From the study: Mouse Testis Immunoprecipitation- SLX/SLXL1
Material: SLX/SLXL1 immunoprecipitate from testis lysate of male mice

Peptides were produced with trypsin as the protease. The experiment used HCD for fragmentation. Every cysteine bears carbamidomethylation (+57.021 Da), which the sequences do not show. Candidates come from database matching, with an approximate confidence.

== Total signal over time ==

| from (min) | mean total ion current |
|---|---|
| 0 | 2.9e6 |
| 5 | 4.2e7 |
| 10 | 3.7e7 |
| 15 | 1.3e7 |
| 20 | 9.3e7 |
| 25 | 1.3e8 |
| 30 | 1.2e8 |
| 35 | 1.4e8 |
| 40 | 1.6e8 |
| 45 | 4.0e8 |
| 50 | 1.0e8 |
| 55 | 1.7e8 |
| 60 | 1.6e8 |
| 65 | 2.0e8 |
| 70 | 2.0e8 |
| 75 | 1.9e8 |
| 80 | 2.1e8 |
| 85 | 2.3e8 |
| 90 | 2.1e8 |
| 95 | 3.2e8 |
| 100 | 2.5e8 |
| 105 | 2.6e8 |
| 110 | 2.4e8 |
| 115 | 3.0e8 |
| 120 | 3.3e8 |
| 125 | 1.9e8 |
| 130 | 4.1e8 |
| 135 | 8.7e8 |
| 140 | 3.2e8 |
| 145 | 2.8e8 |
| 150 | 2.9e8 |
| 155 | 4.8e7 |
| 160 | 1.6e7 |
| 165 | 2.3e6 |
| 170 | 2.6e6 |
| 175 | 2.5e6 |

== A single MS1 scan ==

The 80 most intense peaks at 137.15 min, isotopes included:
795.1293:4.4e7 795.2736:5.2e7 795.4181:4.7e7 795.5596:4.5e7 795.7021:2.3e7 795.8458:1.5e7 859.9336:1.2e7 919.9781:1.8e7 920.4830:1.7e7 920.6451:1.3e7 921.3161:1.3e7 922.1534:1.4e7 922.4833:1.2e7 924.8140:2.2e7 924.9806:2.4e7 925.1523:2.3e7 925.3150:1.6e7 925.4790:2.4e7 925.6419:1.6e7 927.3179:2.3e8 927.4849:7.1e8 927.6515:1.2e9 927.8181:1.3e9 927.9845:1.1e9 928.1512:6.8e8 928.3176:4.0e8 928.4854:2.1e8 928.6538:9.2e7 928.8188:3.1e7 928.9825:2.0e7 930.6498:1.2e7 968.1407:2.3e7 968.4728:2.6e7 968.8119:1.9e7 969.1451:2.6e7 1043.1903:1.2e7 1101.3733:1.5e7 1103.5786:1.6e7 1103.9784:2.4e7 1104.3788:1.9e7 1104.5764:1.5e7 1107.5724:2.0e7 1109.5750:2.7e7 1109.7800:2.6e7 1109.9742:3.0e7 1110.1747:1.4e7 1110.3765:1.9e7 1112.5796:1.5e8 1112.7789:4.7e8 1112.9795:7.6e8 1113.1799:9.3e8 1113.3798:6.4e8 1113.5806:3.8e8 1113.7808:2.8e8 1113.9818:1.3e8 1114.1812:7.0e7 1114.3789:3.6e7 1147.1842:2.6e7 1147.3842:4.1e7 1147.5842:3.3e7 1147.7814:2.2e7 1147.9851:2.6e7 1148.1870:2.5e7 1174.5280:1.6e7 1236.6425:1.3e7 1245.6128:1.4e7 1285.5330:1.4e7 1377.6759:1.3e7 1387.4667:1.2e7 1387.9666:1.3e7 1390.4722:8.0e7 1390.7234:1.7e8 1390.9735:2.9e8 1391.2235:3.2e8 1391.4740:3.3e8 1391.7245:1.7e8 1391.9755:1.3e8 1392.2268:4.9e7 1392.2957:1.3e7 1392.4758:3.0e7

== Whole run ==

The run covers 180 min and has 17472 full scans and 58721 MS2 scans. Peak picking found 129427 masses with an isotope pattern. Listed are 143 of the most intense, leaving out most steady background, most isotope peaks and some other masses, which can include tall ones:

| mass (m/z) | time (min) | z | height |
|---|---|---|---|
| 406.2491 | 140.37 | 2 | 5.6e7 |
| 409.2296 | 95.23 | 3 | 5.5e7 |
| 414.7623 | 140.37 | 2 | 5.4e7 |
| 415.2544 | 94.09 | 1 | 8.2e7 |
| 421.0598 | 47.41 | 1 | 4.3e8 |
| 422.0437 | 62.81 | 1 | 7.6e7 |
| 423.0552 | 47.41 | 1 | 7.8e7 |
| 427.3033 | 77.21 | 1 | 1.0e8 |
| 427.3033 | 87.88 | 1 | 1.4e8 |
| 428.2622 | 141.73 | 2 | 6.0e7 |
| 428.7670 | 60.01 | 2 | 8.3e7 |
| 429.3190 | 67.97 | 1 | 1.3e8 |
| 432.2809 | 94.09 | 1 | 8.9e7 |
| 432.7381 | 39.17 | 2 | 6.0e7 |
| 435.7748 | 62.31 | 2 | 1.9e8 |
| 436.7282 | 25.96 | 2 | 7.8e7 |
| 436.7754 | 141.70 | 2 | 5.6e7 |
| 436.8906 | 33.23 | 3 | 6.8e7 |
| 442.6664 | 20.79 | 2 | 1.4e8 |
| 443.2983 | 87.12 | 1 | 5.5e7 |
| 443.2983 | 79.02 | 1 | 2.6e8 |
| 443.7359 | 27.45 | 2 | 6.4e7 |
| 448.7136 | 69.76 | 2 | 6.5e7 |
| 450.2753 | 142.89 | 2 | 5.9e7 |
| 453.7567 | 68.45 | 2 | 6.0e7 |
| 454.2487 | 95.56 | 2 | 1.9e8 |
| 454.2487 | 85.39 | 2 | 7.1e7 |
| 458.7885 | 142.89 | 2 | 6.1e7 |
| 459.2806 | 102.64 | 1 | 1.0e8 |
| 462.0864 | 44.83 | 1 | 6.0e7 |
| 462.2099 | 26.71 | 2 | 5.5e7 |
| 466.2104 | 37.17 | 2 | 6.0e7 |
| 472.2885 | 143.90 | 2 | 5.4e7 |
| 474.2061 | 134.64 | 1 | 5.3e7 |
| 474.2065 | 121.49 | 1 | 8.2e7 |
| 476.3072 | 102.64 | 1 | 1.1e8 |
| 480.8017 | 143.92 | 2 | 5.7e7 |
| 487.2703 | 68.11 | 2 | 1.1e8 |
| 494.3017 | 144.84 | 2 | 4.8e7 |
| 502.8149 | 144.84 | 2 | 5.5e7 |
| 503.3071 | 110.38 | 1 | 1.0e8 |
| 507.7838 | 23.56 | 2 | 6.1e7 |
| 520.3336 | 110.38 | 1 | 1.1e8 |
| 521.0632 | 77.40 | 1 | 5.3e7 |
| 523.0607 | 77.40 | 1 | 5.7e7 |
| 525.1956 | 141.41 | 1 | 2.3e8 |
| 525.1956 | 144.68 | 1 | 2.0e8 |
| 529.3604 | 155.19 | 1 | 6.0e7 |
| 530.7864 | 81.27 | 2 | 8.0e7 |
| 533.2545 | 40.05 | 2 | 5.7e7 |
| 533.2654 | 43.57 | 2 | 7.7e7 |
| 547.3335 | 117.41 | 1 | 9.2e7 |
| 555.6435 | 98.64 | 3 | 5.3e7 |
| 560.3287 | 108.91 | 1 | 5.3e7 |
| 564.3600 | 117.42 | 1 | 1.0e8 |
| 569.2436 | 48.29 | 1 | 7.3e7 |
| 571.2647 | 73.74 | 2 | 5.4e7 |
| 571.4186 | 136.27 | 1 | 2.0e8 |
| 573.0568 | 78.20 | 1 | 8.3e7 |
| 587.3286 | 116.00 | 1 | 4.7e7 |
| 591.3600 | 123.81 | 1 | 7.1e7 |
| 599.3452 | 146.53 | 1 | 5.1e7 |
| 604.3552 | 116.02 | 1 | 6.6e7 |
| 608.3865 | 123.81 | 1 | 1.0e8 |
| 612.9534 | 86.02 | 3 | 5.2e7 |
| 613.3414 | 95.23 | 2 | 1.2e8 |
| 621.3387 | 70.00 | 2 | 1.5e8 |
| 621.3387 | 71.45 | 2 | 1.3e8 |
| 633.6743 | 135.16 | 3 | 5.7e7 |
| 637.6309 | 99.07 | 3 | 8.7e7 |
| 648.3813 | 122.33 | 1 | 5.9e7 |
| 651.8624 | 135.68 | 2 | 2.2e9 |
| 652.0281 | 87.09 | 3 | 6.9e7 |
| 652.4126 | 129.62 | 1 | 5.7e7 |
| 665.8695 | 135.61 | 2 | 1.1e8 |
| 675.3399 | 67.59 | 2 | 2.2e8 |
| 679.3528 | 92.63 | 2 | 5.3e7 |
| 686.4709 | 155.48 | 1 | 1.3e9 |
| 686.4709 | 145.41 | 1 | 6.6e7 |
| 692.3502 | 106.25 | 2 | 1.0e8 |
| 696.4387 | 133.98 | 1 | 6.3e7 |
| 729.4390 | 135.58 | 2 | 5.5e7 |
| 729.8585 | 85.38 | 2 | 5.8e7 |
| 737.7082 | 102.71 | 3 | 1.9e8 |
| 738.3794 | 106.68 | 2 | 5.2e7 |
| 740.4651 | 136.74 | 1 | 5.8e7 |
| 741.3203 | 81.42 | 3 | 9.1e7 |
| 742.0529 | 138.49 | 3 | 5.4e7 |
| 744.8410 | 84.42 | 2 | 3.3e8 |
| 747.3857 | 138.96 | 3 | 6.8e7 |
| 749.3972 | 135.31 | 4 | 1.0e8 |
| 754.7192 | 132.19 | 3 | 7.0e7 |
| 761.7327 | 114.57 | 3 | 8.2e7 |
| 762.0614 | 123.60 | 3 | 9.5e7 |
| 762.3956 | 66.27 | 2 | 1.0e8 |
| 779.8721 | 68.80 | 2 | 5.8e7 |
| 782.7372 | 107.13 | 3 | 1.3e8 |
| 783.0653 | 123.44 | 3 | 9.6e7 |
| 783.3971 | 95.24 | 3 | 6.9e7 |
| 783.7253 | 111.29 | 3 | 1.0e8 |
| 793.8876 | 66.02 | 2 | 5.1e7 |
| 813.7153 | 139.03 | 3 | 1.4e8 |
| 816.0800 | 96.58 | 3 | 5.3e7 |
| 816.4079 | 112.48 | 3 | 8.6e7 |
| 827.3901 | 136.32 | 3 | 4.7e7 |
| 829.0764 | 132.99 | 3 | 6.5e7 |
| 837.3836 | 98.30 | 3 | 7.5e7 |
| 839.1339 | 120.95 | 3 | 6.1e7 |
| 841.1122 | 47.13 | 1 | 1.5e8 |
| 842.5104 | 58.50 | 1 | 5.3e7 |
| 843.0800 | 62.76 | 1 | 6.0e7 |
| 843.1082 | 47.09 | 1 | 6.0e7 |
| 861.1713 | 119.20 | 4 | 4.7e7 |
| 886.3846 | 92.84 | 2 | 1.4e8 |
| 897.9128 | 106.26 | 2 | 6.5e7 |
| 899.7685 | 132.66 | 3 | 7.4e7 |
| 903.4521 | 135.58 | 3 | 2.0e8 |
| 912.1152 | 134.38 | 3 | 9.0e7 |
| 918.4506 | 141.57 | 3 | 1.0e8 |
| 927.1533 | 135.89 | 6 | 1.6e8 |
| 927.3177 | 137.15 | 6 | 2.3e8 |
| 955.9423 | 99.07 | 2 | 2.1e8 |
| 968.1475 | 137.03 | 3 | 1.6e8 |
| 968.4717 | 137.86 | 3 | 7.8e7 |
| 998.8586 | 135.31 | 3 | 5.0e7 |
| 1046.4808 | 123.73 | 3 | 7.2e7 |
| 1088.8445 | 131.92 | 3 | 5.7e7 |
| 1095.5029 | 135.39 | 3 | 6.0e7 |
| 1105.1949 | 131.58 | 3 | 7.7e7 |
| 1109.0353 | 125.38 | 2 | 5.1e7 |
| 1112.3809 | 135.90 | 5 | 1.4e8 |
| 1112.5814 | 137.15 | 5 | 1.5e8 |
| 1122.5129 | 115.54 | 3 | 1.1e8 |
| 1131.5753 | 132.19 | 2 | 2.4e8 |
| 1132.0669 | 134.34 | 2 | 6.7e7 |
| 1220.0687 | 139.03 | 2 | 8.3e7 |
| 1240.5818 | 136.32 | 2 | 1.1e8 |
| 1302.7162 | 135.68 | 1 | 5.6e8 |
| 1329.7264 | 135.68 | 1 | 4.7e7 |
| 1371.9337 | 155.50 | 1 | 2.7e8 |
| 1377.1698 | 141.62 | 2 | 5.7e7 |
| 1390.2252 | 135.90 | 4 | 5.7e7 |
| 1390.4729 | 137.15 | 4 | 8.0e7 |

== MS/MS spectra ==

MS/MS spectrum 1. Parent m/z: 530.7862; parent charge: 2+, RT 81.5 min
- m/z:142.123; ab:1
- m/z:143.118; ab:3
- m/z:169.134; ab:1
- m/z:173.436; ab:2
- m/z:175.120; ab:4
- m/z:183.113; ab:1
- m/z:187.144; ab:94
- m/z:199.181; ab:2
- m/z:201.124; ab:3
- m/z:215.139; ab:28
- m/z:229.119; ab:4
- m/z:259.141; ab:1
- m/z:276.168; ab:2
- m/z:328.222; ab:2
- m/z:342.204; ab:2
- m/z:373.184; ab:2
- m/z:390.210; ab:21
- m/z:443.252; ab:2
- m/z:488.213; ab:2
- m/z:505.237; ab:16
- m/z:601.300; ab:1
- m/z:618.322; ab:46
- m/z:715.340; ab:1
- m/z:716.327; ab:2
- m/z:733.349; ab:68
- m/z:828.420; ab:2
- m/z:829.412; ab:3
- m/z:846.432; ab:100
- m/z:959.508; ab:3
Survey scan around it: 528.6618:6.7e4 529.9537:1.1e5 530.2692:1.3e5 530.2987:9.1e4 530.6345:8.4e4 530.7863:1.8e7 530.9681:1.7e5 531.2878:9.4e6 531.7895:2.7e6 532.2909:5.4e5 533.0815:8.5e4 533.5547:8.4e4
Peptide matches:
1. TLLDIDNTR (0.99)
Peak assignments: 175.120: y(1); 187.144: a(2); 201.124: internal LD-CO; 215.139: b(2); 229.119: internal LD; 259.141: y(2)-NH3; 276.168: y(2); 328.222: b(3); 342.204: internal LLD; 373.184: y(3)-NH3; 390.210: y(3); 443.252: b(4); 488.213: y(4)-NH3; 505.237: y(4); 601.300: y(5)-NH3; 618.322: y(5); 715.340: y(6)-H2O; 716.327: y(6)-NH3; 733.349: y(6); 828.420: y(7)-H2O; 829.412: y(7)-NH3; 846.432: y(7)

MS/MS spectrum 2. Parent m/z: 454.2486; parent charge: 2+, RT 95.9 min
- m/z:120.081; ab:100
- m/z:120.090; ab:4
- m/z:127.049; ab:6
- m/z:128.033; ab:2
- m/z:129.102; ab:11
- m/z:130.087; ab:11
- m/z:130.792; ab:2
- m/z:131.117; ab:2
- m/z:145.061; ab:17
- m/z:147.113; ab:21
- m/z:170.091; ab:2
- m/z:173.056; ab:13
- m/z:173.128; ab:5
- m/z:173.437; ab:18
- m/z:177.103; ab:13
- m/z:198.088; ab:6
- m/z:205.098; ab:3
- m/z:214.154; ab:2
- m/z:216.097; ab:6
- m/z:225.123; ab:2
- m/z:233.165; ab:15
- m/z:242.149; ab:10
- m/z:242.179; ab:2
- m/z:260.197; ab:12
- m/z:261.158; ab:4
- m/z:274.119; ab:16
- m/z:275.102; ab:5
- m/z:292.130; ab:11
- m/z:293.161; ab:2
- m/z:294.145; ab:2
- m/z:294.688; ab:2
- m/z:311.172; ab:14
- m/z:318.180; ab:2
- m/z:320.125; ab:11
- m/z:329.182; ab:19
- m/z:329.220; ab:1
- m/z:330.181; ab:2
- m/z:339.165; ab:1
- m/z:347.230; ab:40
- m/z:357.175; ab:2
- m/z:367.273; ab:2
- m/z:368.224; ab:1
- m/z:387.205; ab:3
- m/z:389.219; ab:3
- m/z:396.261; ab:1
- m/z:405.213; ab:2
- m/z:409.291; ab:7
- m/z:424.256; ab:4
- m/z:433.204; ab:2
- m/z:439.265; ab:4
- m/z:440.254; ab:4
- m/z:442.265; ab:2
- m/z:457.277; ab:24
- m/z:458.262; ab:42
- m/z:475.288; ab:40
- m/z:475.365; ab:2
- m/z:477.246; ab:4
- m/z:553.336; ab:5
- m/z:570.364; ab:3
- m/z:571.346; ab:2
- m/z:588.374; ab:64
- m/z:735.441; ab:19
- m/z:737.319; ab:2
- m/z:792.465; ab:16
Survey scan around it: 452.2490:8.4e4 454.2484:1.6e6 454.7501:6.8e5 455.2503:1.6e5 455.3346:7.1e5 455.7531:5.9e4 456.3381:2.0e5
Peptide matches:
1. N(+0.98)GFIQSLK (0.99)
Peak assignments: 120.081: immonium F; 129.102: y(1)-H2O; 130.087: y(1)-NH3; 145.061: a(2); 147.113: y(1); 173.056: b(2); 177.103: internal GF-CO; 198.088: internal QS-H2O; 205.098: internal GF; 214.154: internal IQ-CO; 216.097: internal QS; 233.165: internal FI-CO; 242.149: internal IQ; 260.197: y(2); 261.158: internal FI; 292.130: a(3); 294.688: y(5)++; 311.172: internal IQS-H2O; 318.180: internal GFI; 320.125: b(3); 329.182: internal IQS; 329.220: y(3)-H2O; 347.230: y(3); 368.224: y(6)++; 389.219: internal FIQ; 442.265: internal IQSL; 457.277: y(4)-H2O; 458.262: y(4)-NH3; 475.288: y(4); 570.364: y(5)-H2O; 571.346: y(5)-NH3; 588.374: y(5); 735.441: y(6); 792.465: y(7)

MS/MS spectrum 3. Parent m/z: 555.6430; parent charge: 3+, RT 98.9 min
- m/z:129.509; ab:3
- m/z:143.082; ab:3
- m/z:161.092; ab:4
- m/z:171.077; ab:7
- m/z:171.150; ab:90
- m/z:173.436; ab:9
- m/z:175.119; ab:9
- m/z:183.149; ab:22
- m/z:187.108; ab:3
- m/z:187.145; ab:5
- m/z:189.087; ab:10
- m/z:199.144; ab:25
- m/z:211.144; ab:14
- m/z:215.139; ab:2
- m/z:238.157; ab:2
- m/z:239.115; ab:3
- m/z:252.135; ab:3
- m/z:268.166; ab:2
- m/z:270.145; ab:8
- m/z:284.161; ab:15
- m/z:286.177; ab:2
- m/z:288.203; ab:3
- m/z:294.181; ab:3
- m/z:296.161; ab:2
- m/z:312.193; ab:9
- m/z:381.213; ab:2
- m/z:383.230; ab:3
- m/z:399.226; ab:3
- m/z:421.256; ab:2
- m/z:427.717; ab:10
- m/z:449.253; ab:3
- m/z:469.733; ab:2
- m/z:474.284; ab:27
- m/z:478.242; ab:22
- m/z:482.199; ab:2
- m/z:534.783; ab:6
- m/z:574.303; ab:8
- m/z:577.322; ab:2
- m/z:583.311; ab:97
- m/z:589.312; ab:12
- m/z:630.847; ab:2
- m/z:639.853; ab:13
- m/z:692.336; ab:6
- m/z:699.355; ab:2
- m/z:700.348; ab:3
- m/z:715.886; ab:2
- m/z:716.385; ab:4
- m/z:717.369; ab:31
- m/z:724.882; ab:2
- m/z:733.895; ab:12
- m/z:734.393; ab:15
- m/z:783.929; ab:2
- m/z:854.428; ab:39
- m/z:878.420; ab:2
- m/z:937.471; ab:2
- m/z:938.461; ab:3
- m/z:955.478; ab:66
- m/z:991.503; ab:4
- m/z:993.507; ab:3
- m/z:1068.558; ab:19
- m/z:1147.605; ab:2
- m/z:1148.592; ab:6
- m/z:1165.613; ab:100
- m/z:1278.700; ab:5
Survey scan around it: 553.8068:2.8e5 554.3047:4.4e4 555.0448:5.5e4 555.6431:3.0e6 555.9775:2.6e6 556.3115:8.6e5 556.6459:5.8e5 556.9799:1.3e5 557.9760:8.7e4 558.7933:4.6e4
Peptide matches:
1. VVSTLPITHQDWLR (0.99)
Peak assignments: 161.092: internal ST-CO; 171.077: internal ST-H2O; 171.150: a(2); 175.119: y(1); 183.149: internal LP-CO; 187.108: internal VS; 187.145: internal TL-CO; 189.087: internal ST; 199.144: b(2); 211.144: internal LP; 215.139: internal TL; 239.115: internal TH; 268.166: b(3)-H2O; 286.177: b(3); 288.203: y(2); 294.181: internal TLP-H2O; 312.193: internal TLP; 399.226: internal STLP; 427.717: y(6)++; 449.253: internal PITH; 469.733: y(7)-NH3++; 474.284: y(3); 478.242: y(7)++; 482.199: internal THQD; 534.783: y(8)++; 574.303: y(9)-H2O++; 583.311: y(9)++; 589.312: y(4); 630.847: y(10)-H2O++; 639.853: y(10)++; 692.336: internal PITHQD; 699.355: y(5)-H2O; 700.348: y(5)-NH3; 717.369: y(5); 724.882: y(12)-H2O++; 733.895: y(12)++; 734.393: y(12)++ iso1; 854.428: y(6); 937.471: y(7)-H2O; 955.478: y(7); 1068.558: y(8); 1147.605: y(9)-H2O; 1148.592: y(9)-NH3; 1165.613: y(9); 1278.700: y(10)

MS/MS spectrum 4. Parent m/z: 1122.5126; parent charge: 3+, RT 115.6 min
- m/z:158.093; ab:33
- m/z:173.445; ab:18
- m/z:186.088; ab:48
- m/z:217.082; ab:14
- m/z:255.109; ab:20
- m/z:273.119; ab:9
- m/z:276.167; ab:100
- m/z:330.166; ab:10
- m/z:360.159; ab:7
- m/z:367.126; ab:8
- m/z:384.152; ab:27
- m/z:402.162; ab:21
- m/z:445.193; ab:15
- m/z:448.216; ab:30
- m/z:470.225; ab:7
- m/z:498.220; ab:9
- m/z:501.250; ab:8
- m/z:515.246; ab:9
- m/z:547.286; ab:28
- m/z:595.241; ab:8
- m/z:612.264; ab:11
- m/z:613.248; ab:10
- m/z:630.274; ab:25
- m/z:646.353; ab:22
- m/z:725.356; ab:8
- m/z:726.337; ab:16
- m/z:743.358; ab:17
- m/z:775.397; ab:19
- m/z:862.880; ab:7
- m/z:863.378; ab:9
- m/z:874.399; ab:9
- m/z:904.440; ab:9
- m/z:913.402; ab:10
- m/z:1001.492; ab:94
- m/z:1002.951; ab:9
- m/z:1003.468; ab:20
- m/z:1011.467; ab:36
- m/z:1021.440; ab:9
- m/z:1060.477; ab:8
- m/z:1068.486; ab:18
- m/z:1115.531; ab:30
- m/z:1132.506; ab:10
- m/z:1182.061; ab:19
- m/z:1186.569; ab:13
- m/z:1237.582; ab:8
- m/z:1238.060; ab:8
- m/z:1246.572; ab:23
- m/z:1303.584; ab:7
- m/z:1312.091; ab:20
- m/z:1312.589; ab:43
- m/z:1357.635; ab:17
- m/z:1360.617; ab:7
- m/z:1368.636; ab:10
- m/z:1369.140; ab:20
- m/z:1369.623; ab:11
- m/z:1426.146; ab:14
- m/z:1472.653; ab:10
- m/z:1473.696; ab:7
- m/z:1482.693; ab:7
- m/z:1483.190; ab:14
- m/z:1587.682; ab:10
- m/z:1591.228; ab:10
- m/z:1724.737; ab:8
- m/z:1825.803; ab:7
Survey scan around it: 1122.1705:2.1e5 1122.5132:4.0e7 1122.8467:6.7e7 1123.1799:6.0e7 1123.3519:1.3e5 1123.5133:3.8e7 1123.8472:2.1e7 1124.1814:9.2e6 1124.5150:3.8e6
Peptide matches:
1. NASELDLMEVQNPVTHDDGNANPEEVVGDTR (0.99)
Peak assignments: 158.093: a(2); 186.088: b(2); 217.082: internal SE; 255.109: b(3)-H2O; 273.119: b(3); 276.167: y(2); 330.166: internal SEL; 360.159: internal DLM; 384.152: b(4)-H2O; 402.162: b(4); 445.193: internal SELD; 448.216: y(4); 498.220: b(5)-NH3; 501.250: y(9)++; 515.246: b(5); 547.286: y(5); 612.264: b(6)-H2O; 613.248: b(6)-NH3; 630.274: b(6); 646.353: y(6); 726.337: b(7)-NH3; 743.358: b(7); 775.397: y(7); 862.880: y(16)++; 863.378: y(16)++ iso1; 874.399: b(8); 904.440: y(8); 913.402: y(17)++; 1001.492: y(9); 1002.951: y(19)-NH3++; 1011.467: y(19)++; 1068.486: y(20)++; 1115.531: y(10); 1132.506: y(21)++; 1186.569: y(11); 1238.060: y(23)-NH3++; 1246.572: y(23)++; 1303.584: y(24)-NH3++; 1312.091: y(24)++; 1312.589: y(24)++ iso1; 1357.635: y(13); 1368.636: y(25)++; 1369.140: y(25)++ iso1; 1426.146: y(26)++; 1472.653: y(14); 1473.696: y(27)-H2O++; 1482.693: y(27)++; 1483.190: y(27)++ iso1; 1587.682: y(15); 1724.737: y(16); 1825.803: y(17)

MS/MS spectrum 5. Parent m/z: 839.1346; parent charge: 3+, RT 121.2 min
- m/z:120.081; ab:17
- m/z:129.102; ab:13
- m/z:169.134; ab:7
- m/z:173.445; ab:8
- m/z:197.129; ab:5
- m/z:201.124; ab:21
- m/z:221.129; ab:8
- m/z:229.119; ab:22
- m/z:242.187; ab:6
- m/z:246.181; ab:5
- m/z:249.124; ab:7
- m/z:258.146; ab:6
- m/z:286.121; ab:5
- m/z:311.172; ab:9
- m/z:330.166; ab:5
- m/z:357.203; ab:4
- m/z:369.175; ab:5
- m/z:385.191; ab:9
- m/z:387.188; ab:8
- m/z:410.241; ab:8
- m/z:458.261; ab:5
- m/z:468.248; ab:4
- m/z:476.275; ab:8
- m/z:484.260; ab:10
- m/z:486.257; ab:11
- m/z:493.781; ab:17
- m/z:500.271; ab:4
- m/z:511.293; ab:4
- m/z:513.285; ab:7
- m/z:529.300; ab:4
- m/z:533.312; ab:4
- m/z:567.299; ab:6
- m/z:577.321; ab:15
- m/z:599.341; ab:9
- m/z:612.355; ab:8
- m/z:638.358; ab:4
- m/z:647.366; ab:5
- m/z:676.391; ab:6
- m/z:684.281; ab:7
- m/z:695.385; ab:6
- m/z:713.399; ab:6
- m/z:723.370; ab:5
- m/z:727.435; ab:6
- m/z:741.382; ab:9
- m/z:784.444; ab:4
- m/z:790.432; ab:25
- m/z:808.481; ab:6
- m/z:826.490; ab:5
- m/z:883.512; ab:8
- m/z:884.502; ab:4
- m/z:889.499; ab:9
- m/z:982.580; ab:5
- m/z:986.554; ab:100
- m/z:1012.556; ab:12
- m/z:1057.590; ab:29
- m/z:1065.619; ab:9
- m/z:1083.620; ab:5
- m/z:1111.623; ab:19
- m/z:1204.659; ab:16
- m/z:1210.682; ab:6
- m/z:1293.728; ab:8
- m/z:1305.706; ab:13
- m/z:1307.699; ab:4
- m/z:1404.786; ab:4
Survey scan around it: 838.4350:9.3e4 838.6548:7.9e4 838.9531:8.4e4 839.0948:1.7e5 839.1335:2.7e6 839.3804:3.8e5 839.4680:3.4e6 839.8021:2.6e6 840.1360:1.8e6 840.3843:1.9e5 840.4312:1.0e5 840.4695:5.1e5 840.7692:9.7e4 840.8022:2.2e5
Peptide matches:
1. VETGVLKPGMVVTFAPVNVTTEVK (0.99)
Peak assignments: 120.081: immonium F; 129.102: y(1)-H2O; 169.134: internal PV-CO; 197.129: internal PV; 201.124: a(2); 221.129: internal TF-CO; 229.119: b(2); 242.187: internal LK; 246.181: y(2); 249.124: internal TF; 258.146: internal TGV; 286.121: internal PGM; 311.172: internal PVN; 330.166: b(3); 369.175: b(4)-H2O; 385.191: internal PGMV; 387.188: b(4); 410.241: internal PVNV; 458.261: y(4)-H2O; 468.248: b(5)-H2O; 476.275: y(4); 484.260: internal PGMVV; 486.257: b(5); 493.781: y(9)++; 529.300: y(10)++; 577.321: y(5); 599.341: b(6); 647.366: b(13)-H2O++; 676.391: y(6); 727.435: b(7); 790.432: y(7); 889.499: y(8); 986.554: y(9); 1012.556: b(10); 1057.590: y(10); 1083.620: a(11); 1111.623: b(11); 1204.659: y(11); 1210.682: b(12); 1293.728: b(13)-H2O; 1305.706: y(12); 1404.786: y(13)

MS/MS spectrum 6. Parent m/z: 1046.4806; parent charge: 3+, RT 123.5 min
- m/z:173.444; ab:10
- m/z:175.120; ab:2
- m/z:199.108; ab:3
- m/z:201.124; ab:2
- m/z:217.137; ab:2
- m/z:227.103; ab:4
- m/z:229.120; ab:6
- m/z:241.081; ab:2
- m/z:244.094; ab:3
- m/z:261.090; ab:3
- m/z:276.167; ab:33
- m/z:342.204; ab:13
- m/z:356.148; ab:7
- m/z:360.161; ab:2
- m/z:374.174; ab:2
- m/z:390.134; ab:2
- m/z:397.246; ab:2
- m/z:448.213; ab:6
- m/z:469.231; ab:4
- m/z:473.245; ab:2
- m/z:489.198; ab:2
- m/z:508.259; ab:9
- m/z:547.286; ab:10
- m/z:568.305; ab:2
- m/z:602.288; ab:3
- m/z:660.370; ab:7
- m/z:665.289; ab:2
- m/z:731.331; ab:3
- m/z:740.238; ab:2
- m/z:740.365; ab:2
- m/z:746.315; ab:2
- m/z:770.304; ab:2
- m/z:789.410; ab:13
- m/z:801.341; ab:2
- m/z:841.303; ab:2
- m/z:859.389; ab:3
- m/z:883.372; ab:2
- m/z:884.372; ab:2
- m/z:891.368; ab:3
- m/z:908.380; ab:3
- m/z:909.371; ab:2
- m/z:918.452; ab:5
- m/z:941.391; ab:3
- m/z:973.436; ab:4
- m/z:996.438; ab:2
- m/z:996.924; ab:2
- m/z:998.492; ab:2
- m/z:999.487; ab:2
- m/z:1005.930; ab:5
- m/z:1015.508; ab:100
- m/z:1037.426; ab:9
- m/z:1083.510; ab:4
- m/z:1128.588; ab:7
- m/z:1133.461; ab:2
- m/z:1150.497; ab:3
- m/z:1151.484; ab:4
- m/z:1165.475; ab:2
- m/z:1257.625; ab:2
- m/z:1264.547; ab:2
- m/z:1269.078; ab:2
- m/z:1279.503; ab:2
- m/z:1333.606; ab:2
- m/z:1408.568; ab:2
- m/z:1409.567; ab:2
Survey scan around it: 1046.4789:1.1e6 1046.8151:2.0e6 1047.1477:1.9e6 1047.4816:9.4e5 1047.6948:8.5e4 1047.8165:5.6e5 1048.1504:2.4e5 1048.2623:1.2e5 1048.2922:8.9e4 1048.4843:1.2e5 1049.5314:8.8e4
Peptide matches:
1. LDLMEEQNPVTHDDENEIPEEIVGDTR (0.99)
Peak assignments: 175.120: y(1); 199.108: internal PE-CO; 201.124: a(2); 227.103: internal PE; 229.120: b(2); 244.094: internal EN; 261.090: internal ME; 276.167: y(2); 342.204: b(3); 356.148: internal PEE; 360.161: internal DLM; 374.174: internal LME; 390.134: internal MEE; 448.213: y(4); 469.231: internal EIPE; 473.245: b(4); 508.259: y(9)++; 547.286: y(5); 602.288: b(5); 660.370: y(6); 665.289: internal PVTHDD; 731.331: b(6); 789.410: y(7); 859.389: b(7); 918.452: y(8); 973.436: b(8); 996.924: b(17)-NH3++; 998.492: y(9)-NH3; 1015.508: y(9); 1128.588: y(10); 1257.625: y(11)

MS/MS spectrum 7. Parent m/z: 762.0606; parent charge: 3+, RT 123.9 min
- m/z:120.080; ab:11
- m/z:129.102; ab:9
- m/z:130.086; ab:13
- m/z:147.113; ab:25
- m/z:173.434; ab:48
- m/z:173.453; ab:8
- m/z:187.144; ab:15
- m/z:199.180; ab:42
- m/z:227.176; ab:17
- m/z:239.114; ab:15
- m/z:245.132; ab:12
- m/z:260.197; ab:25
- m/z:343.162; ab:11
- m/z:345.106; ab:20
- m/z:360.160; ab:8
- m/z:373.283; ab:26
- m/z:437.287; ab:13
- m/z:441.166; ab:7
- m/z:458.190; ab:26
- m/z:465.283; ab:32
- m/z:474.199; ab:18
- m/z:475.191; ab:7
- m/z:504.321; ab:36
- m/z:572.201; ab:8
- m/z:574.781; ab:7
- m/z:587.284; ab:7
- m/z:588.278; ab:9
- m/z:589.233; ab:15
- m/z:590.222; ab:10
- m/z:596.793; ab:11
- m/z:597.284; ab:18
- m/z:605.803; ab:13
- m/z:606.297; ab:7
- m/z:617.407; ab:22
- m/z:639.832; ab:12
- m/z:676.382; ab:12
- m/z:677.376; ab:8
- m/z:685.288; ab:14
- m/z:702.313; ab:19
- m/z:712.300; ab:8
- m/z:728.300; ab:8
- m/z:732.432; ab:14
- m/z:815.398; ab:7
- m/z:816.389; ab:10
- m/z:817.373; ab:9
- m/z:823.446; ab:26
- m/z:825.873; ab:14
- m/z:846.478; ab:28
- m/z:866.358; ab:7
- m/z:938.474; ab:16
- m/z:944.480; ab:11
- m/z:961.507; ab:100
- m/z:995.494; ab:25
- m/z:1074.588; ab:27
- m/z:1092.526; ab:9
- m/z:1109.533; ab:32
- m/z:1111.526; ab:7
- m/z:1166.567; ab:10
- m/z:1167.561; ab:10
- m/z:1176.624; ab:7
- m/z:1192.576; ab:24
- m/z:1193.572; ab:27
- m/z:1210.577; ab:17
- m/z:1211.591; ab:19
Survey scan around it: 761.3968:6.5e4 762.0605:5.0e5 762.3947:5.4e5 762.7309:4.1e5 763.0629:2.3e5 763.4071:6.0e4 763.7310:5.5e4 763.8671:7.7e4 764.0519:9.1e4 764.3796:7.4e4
Peptide matches:
1. IITHPNFN(+0.98)GNTLDNDIMLIK (0.99)
Peak assignments: 120.080: immonium F; 129.102: y(1)-H2O; 130.086: y(1)-NH3; 147.113: y(1); 187.144: y(3)++; 199.180: a(2); 227.176: b(2); 239.114: internal TH; 245.132: internal IM; 260.197: y(2); 343.162: internal LDN; 345.106: internal DND; 360.160: internal DIM; 373.283: y(3); 437.287: a(4); 458.190: internal LDND; 465.283: b(4); 474.199: internal PNFN(+0.98); 504.321: y(4); 596.793: b(11)-H2O++; 597.284: b(11)-NH3++; 605.803: b(11)++; 617.407: y(5); 676.382: b(6); 732.432: y(6); 823.446: b(7); 825.873: b(15)-NH3++; 846.478: y(7); 938.474: b(8); 944.480: y(8)-NH3; 961.507: y(8); 995.494: b(9); 1074.588: y(9); 1109.533: b(10); 1192.576: b(11)-H2O; 1193.572: b(11)-NH3; 1210.577: b(11)

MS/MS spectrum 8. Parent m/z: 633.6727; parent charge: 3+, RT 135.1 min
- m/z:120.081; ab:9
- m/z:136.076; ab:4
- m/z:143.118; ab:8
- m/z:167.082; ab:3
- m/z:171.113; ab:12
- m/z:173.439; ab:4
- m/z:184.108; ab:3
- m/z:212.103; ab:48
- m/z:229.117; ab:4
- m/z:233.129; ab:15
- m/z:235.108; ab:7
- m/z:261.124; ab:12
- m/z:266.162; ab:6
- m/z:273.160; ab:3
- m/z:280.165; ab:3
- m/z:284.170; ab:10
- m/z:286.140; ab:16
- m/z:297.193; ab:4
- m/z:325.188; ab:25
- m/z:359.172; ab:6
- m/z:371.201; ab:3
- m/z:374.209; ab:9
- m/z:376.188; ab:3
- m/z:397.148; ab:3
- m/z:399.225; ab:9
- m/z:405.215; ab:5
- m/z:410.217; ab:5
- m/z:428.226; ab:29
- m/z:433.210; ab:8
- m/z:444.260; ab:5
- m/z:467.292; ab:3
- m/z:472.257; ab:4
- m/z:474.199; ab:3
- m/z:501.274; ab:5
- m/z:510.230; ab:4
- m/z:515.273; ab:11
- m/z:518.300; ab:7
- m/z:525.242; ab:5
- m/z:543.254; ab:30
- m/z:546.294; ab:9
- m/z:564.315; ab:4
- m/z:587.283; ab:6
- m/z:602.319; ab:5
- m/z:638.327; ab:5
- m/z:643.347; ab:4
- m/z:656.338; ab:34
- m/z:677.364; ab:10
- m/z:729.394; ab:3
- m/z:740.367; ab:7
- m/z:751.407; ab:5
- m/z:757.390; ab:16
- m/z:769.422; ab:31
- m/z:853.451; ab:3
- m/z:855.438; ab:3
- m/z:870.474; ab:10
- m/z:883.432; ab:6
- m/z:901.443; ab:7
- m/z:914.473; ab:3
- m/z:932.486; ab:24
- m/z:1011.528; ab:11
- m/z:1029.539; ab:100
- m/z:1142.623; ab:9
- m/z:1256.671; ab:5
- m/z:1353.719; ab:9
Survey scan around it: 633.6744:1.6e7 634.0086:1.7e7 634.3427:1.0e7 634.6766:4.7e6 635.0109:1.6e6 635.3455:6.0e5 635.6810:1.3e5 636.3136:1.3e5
Peptide matches:
1. LGLDFPNLPYLIDGSHK (0.99)
Peak assignments: 120.081: immonium F; 136.076: immonium Y; 143.118: a(2); 171.113: b(2); 184.108: internal PN-CO; 212.103: internal PN; 229.117: internal LD; 233.129: internal PY-CO; 261.124: internal PY; 266.162: y(2)-H2O; 284.170: y(2); 286.140: internal GLD; 325.188: internal PNL; 359.172: internal FPN; 371.201: y(3); 374.209: internal LPY; 376.188: internal LDF; 397.148: internal DGSH; 399.225: b(4); 410.217: y(4)-H2O; 428.226: y(4); 433.210: internal GLDF; 472.257: internal FPNL; 474.199: internal DFPN; 515.273: y(9)++; 518.300: a(5); 525.242: y(5)-H2O; 543.254: y(5); 546.294: b(5); 602.319: internal PYLID; 638.327: y(6)-H2O; 643.347: b(6); 656.338: y(6); 677.364: y(12)++; 729.394: a(7); 740.367: b(7)-NH3; 751.407: y(7)-H2O; 757.390: b(7); 769.422: y(7); 853.451: b(8)-NH3; 870.474: b(8); 914.473: y(8)-H2O; 932.486: y(8); 1011.528: y(9)-H2O; 1029.539: y(9); 1142.623: y(10); 1256.671: y(11); 1353.719: y(12)

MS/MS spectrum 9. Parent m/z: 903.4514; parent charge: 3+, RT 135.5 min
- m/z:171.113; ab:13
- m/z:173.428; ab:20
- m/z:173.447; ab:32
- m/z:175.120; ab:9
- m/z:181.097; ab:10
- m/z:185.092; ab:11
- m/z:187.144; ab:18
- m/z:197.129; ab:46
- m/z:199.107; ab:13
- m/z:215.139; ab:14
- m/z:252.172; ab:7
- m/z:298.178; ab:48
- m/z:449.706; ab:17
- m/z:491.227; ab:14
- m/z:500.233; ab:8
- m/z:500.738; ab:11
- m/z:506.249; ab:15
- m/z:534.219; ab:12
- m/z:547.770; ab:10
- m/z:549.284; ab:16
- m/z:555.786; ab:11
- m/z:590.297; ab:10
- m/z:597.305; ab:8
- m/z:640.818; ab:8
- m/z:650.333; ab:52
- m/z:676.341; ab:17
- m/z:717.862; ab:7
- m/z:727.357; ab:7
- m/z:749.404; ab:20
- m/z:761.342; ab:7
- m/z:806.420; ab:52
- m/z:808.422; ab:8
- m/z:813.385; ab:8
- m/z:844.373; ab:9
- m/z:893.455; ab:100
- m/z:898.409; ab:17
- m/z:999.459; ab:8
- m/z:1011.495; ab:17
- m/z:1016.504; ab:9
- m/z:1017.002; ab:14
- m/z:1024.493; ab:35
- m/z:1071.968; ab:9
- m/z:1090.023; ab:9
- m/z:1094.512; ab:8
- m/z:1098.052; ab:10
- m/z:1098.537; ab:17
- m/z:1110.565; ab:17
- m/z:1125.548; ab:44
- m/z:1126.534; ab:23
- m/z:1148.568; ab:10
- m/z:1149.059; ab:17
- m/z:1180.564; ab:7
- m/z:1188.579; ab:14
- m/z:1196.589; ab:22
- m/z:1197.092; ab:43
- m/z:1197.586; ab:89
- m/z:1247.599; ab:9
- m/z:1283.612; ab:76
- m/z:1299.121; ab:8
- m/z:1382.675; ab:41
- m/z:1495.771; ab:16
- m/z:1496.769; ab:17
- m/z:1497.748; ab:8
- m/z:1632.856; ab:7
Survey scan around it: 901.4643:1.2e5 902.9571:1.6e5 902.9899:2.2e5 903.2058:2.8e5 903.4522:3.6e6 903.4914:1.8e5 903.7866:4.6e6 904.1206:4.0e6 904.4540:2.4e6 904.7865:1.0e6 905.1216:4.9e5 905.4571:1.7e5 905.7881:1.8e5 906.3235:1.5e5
Peptide matches:
1. LTTPTYGDLNHLVSATMSGVTTCLR (0.99)
Peak assignments: 171.113: internal TP-CO; 175.120: y(1); 181.097: internal TP-H2O; 187.144: a(2); 197.129: b(2)-H2O; 199.107: internal TP; 215.139: b(2); 298.178: b(3)-H2O; 534.219: internal PTYGD; 549.284: y(4); 650.333: y(5); 749.404: y(6); 806.420: y(7); 893.455: y(8); 1016.504: y(19)++; 1017.002: y(19)++ iso1; 1024.493: y(9); 1098.052: y(20)++; 1125.548: y(10); 1148.568: y(21)++; 1188.579: y(22)-NH3++; 1196.589: y(11); 1197.092: y(22)++; 1197.586: y(22)++ iso1; 1247.599: y(23)++; 1283.612: y(12); 1382.675: y(13); 1495.771: y(14); 1496.769: y(14) iso1; 1632.856: y(15)

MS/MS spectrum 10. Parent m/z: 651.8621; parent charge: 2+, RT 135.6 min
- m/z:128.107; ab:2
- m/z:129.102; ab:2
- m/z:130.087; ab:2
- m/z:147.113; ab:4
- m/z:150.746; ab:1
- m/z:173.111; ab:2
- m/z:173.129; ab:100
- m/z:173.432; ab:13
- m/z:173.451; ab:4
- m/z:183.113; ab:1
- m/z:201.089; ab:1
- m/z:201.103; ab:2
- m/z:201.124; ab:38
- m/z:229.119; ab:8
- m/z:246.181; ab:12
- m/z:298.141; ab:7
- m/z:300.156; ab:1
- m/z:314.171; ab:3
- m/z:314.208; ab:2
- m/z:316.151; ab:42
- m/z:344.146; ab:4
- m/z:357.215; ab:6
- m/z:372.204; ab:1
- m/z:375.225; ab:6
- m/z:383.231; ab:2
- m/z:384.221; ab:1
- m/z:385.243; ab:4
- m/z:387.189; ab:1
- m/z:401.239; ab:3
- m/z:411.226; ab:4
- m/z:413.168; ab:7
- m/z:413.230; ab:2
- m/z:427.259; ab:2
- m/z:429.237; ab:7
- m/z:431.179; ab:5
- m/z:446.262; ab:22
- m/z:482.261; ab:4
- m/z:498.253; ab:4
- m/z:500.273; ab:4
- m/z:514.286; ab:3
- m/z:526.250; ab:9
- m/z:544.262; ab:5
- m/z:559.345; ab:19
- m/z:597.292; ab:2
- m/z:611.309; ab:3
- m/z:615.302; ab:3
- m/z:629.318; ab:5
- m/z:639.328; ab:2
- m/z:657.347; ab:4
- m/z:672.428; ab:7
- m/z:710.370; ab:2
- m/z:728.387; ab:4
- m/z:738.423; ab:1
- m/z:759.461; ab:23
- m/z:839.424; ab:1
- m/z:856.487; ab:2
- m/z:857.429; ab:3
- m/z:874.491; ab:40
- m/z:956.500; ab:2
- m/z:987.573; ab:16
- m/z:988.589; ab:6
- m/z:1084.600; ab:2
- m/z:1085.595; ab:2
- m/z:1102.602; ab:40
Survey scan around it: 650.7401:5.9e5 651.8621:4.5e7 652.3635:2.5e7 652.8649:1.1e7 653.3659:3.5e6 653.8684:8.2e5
Peptide matches:
1. SLDLDSIIAEVK (0.99)
Peak assignments: 129.102: y(1)-H2O; 130.087: y(1)-NH3; 147.113: y(1); 173.129: a(2); 183.113: b(2)-H2O; 201.089: internal AE; 201.124: b(2); 229.119: internal LD; 246.181: y(2); 298.141: b(3)-H2O; 300.156: internal AEV; 314.171: internal IAE; 314.208: internal SII; 316.151: b(3); 344.146: internal DLD; 357.215: y(3)-H2O; 375.225: y(3); 385.243: internal SIIA; 401.239: a(4); 411.226: b(4)-H2O; 427.259: internal IIAE; 429.237: b(4); 431.179: internal DLDS; 446.262: y(4); 526.250: b(5)-H2O; 544.262: b(5); 559.345: y(5); 672.428: y(6); 759.461: y(7); 874.491: y(8); 987.573: y(9); 1084.600: y(10)-H2O; 1085.595: y(10)-H2O iso1; 1102.602: y(10)

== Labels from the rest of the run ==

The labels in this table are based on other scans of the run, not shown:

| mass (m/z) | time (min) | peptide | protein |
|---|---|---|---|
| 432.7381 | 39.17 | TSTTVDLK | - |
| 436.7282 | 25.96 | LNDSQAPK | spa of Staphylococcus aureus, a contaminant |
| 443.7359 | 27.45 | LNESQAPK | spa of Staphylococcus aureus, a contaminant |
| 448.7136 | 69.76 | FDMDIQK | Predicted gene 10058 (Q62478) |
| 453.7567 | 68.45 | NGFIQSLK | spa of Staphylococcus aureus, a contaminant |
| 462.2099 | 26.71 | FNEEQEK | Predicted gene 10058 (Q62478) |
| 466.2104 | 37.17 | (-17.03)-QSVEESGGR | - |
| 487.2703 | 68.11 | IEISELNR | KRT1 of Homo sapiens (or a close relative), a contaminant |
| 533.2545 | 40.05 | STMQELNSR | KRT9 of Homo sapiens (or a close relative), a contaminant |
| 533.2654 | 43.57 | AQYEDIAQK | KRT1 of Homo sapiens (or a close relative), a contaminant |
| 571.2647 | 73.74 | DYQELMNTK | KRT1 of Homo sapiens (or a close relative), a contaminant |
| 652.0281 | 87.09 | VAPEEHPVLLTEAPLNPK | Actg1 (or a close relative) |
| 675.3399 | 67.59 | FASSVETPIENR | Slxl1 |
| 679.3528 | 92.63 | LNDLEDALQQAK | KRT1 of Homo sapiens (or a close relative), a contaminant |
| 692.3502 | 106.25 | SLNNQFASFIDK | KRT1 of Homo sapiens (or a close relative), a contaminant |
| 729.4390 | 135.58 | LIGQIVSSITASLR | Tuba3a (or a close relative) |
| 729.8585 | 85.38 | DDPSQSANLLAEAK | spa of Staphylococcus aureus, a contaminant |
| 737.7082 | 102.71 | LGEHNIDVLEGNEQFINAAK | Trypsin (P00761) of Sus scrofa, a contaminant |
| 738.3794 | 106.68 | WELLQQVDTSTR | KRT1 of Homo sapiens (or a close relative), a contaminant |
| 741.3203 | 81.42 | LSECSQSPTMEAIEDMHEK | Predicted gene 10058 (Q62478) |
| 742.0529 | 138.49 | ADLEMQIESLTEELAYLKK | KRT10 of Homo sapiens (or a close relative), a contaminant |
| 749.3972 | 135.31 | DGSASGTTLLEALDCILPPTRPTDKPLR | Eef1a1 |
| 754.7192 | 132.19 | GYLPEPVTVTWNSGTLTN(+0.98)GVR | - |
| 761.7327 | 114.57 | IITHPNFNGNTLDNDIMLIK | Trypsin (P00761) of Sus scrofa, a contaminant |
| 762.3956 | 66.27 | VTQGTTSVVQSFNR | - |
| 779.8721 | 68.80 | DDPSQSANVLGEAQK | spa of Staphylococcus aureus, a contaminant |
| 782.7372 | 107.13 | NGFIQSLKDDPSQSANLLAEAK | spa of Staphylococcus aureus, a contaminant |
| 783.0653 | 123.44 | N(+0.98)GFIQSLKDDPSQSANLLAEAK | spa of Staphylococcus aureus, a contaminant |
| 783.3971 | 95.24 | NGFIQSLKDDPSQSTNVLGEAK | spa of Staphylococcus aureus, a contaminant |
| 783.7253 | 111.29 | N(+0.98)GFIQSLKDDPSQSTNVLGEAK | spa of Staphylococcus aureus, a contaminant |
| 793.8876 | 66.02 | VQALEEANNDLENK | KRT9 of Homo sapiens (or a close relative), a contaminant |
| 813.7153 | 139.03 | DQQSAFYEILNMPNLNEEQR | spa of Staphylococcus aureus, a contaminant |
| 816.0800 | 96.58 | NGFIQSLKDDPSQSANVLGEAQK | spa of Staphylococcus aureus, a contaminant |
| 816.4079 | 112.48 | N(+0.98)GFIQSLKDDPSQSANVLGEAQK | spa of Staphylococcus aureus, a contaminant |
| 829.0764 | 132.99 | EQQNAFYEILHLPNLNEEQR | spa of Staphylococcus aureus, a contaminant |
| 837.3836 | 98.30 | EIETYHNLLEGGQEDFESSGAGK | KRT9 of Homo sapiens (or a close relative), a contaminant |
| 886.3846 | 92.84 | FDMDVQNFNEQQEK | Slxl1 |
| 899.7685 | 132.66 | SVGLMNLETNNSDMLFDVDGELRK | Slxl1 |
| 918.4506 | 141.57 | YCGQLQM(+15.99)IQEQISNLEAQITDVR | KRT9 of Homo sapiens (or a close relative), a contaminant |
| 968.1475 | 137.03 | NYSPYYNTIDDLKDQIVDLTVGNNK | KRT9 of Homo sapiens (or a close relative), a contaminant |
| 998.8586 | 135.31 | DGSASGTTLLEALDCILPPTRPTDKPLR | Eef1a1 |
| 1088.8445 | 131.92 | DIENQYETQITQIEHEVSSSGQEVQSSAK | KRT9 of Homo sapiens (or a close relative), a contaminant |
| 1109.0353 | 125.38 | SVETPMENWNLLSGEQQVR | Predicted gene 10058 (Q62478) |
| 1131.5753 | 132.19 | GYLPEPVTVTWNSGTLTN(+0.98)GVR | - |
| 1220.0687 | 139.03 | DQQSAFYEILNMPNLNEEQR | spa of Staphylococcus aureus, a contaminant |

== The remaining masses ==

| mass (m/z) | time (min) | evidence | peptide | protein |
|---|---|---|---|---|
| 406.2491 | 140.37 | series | probably an ethoxylated polymer, in a series with steps of C2H4O | - |
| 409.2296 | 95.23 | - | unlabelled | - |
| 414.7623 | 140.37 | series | probably an ethoxylated polymer, in a series with steps of C2H4O | - |
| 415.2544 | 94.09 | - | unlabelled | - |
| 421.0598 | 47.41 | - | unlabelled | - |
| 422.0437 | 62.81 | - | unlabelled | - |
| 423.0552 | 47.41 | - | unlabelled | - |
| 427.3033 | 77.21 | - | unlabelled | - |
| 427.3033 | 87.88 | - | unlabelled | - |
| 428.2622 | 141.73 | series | probably an ethoxylated polymer, in a series with steps of C2H4O | - |
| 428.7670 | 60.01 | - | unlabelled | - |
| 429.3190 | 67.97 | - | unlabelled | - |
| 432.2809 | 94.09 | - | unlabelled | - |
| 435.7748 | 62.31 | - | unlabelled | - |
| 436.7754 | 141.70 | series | probably an ethoxylated polymer, in a series with steps of C2H4O | - |
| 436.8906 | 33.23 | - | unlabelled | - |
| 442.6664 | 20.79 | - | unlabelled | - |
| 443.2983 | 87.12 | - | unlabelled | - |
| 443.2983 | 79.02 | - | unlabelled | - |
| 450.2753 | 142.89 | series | probably an ethoxylated polymer, in a series with steps of C2H4O | - |
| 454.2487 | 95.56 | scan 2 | N(+0.98)GFIQSLK | spa of Staphylococcus aureus, a contaminant |
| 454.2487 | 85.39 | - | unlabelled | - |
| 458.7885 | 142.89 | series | probably an ethoxylated polymer, in a series with steps of C2H4O | - |
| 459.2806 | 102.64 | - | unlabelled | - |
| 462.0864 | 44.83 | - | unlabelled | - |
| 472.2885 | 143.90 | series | probably an ethoxylated polymer, in a series with steps of C2H4O | - |
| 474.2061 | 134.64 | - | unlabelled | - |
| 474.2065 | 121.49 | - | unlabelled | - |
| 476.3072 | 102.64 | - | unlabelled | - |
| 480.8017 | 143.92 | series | probably an ethoxylated polymer, in a series with steps of C2H4O | - |
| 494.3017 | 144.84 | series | probably an ethoxylated polymer, in a series with steps of C2H4O | - |
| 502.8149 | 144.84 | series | probably an ethoxylated polymer, in a series with steps of C2H4O | - |
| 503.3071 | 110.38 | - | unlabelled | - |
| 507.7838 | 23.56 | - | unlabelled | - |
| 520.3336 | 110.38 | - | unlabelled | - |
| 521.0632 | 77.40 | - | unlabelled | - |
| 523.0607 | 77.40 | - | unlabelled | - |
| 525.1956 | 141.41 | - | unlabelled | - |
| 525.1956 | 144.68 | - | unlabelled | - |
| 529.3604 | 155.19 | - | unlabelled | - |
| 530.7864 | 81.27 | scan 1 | TLLDIDNTR | KRT9 of Homo sapiens (or a close relative), a contaminant |
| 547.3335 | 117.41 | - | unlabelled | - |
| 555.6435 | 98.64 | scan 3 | VVSTLPITHQDWLR | - |
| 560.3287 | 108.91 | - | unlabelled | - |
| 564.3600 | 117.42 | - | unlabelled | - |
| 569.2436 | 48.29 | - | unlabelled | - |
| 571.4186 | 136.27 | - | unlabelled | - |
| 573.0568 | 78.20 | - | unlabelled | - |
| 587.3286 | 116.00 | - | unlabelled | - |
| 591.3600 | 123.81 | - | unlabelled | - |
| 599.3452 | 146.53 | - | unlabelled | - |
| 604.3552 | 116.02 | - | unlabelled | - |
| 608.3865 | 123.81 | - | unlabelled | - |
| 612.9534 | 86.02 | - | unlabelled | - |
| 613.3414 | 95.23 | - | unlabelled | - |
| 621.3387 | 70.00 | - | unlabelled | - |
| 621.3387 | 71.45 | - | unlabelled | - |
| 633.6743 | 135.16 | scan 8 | LGLDFPNLPYLIDGSHK | Gstm1 (or a close relative) |
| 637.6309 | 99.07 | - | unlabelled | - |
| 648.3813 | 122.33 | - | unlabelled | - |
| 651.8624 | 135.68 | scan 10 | SLDLDSIIAEVK | KRT1 of Homo sapiens (or a close relative), a contaminant |
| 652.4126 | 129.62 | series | probably an ethoxylated polymer, in a series with steps of C2H4O | - |
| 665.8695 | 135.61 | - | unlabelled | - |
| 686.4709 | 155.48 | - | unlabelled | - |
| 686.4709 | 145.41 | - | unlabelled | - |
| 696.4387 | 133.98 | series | probably an ethoxylated polymer, in a series with steps of C2H4O | - |
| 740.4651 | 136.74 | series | probably an ethoxylated polymer, in a series with steps of C2H4O | - |
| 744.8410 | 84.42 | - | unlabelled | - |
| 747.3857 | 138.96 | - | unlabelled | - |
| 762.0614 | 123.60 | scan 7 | IITHPNFN(+0.98)GNTLDNDIMLIK | Trypsin (P00761) of Sus scrofa, a contaminant |
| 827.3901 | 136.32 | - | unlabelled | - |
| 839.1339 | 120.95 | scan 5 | VETGVLKPGMVVTFAPVNVTTEVK | Eef1a1 |
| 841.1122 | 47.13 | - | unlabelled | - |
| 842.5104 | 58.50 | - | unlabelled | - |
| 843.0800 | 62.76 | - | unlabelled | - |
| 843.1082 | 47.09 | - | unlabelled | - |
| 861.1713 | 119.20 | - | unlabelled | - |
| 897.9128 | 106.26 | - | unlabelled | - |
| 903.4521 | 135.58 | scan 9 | LTTPTYGDLNHLVSATMSGVTTCLR | Tubb4b (or a close relative) |
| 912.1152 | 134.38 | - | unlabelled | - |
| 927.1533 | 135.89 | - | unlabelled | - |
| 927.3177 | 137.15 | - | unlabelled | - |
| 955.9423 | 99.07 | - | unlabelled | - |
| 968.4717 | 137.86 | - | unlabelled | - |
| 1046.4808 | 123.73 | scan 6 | LDLMEEQNPVTHDDENEIPEEIVGDTR | Slxl1 |
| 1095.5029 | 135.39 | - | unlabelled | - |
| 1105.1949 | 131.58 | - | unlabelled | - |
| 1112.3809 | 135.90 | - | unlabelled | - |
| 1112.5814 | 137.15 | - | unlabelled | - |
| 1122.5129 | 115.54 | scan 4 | NASELDLMEVQNPVTHDDGNANPEEVVGDTR | Predicted gene 10058 (Q62478) |
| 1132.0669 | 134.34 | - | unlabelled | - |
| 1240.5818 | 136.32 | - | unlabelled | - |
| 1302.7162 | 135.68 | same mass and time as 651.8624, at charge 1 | SLDLDSIIAEVK | KRT1 of Homo sapiens (or a close relative), a contaminant |
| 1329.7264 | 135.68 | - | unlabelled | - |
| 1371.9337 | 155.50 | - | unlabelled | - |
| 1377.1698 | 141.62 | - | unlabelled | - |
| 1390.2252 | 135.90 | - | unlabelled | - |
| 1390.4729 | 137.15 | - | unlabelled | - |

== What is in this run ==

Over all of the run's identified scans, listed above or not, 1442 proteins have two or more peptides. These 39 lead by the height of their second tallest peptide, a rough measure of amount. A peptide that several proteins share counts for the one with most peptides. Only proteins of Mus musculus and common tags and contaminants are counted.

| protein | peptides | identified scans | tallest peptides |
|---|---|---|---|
| Trypsin (P00761, Sus scrofa), a common contaminant | 28 | 68 | 3.2e8 1.9e8 9.5e7 |
| Keratin, type II cytoskeletal 1 (KRT1, P04264, Homo sapiens), a common contaminant | 69 | 284 | 2.2e9 1.8e8 1.1e8 |
| Immunoglobulin G-binding protein A (spa, P38507, Staphylococcus aureus), a common contaminant | 66 | 184 | 1.9e8 1.4e8 1.3e8 |
| Slx-like 1 (Slxl1, Q9D515) | 12 | 62 | 2.2e8 1.4e8 7.4e7 |
| Keratin, type I cytoskeletal 9 (KRT9, P35527, Homo sapiens), a common contaminant | 52 | 204 | 1.6e8 1.0e8 8.0e7 |
| Predicted gene 10058 (Gm14632, Q62478) | 34 | 124 | 1.1e8 9.1e7 6.5e7 |
| Elongation factor 1-alpha 1 (Eef1a1, P10126) | 31 | 93 | 1.0e8 6.1e7 5.3e7 |
| Actin, cytoplasmic 2 (Actg1, P63260) | 29 | 61 | 6.9e7 4.8e7 3.7e7 |
| Ig gamma-3 chain C region (P03987) | 19 | 64 | 1.2e8 4.6e7 3.5e7 |
| Myosin-11 (Myh11, O08638) | 156 | 214 | 4.3e7 4.0e7 1.4e7 |
| Keratin, type I cytoskeletal 10 (KRT10, P13645, Homo sapiens), a common contaminant | 44 | 67 | 5.4e7 2.9e7 1.8e7 |
| Keratin, type II cytoskeletal 2 epidermal (KRT2, P35908, Homo sapiens), a common contaminant | 42 | 66 | 1.8e8 2.8e7 1.4e7 |
| Tubulin beta-4B chain (Tubb4b, P68372) | 32 | 80 | 2.0e8 2.5e7 1.9e7 |
| Immunoglobulin kappa constant (Igkc, P01837) | 11 | 27 | 2.7e7 1.7e7 6.6e6 |
| Heat shock-related 70 kDa protein 2 (Hspa2, P17156) | 43 | 69 | 4.6e7 1.6e7 1.5e7 |
| Calmodulin-1 (Calm1, P0DP26) | 13 | 21 | 2.1e7 1.6e7 1.1e7 |
| Immunoglobulin heavy constant mu (Ighm, P01872) | 18 | 24 | 1.9e7 1.5e7 1.2e7 |
| Tubulin alpha-3 chain (Tuba3a, P05214) | 22 | 44 | 5.5e7 1.4e7 9.0e6 |
| Myosin-10 (Myh10, Q61879) | 118 | 135 | 3.3e7 1.3e7 9.6e6 |
| Albumin (Alb, P07724) | 38 | 49 | 2.8e7 1.3e7 6.1e6 |
| L-lactate dehydrogenase C chain (Ldhc, P00342) | 27 | 40 | 1.3e7 1.2e7 1.1e7 |
| Outer dense fiber protein 2 (Odf2, A3KGV1) | 33 | 39 | 2.2e7 1.2e7 3.2e6 |
| Peroxiredoxin-1 (Prdx1, P35700) | 17 | 24 | 1.3e7 1.1e7 8.4e6 |
| Hemoglobin subunit beta-1 (Hbb-b1, P02088) | 13 | 17 | 1.2e7 9.8e6 6.0e6 |
| Tubulin beta-5 chain (Tubb5, P99024) | 5 | 10 | 1.8e7 9.8e6 2.4e6 |
| Tudor domain-containing protein 6 (Tdrd6, P61407) | 86 | 90 | 1.2e7 9.4e6 8.0e6 |
| MAb 44B1 heavy chain (HC, A0A0E4B366) | 18 | 30 | 1.6e7 9.4e6 8.3e6 |
| Myosin light polypeptide 6 (Myl6, Q60605) | 13 | 18 | 3.1e7 8.3e6 8.2e6 |
| Myosin regulatory light chain 12B (Myl12b, Q3THE2) | 13 | 16 | 1.3e7 8.2e6 7.4e6 |
| Peroxiredoxin-4 (Prdx4, O08807) | 9 | 14 | 9.1e6 7.6e6 6.5e6 |
| X-linked retinitis pigmentosa GTPase regulator-interacting protein 1 (Rpgrip1, Q9EPQ2) | 31 | 38 | 9.2e6 7.2e6 7.1e6 |
| Glutathione S-transferase Mu 1 (Gstm1, P10649) | 18 | 23 | 5.7e7 7.1e6 5.8e6 |
| Phospholipid hydroperoxide glutathione peroxidase GPX4 (Gpx4, O70325) | 10 | 13 | 1.0e7 7.0e6 5.5e6 |
| Testis-expressed protein 101 (Tex101, Q9JMI7) | 8 | 19 | 1.2e7 6.6e6 5.9e6 |
| Endoplasmic reticulum chaperone BiP (Hspa5, P20029) | 36 | 46 | 6.5e6 6.4e6 6.0e6 |
| Heat shock protein HSP 90-alpha (Hsp90aa1, P07901) | 43 | 53 | 1.1e7 6.3e6 6.2e6 |
| Hemoglobin subunit alpha (Hba, P01942) | 9 | 18 | 6.9e6 6.1e6 2.9e6 |
| Dipeptidase 3 (Dpep3, Q9DA79) | 18 | 23 | 1.4e7 6.0e6 5.3e6 |
| 14-3-3 protein epsilon (Ywhae, P62259) | 19 | 20 | 6.3e6 6.0e6 5.6e6 |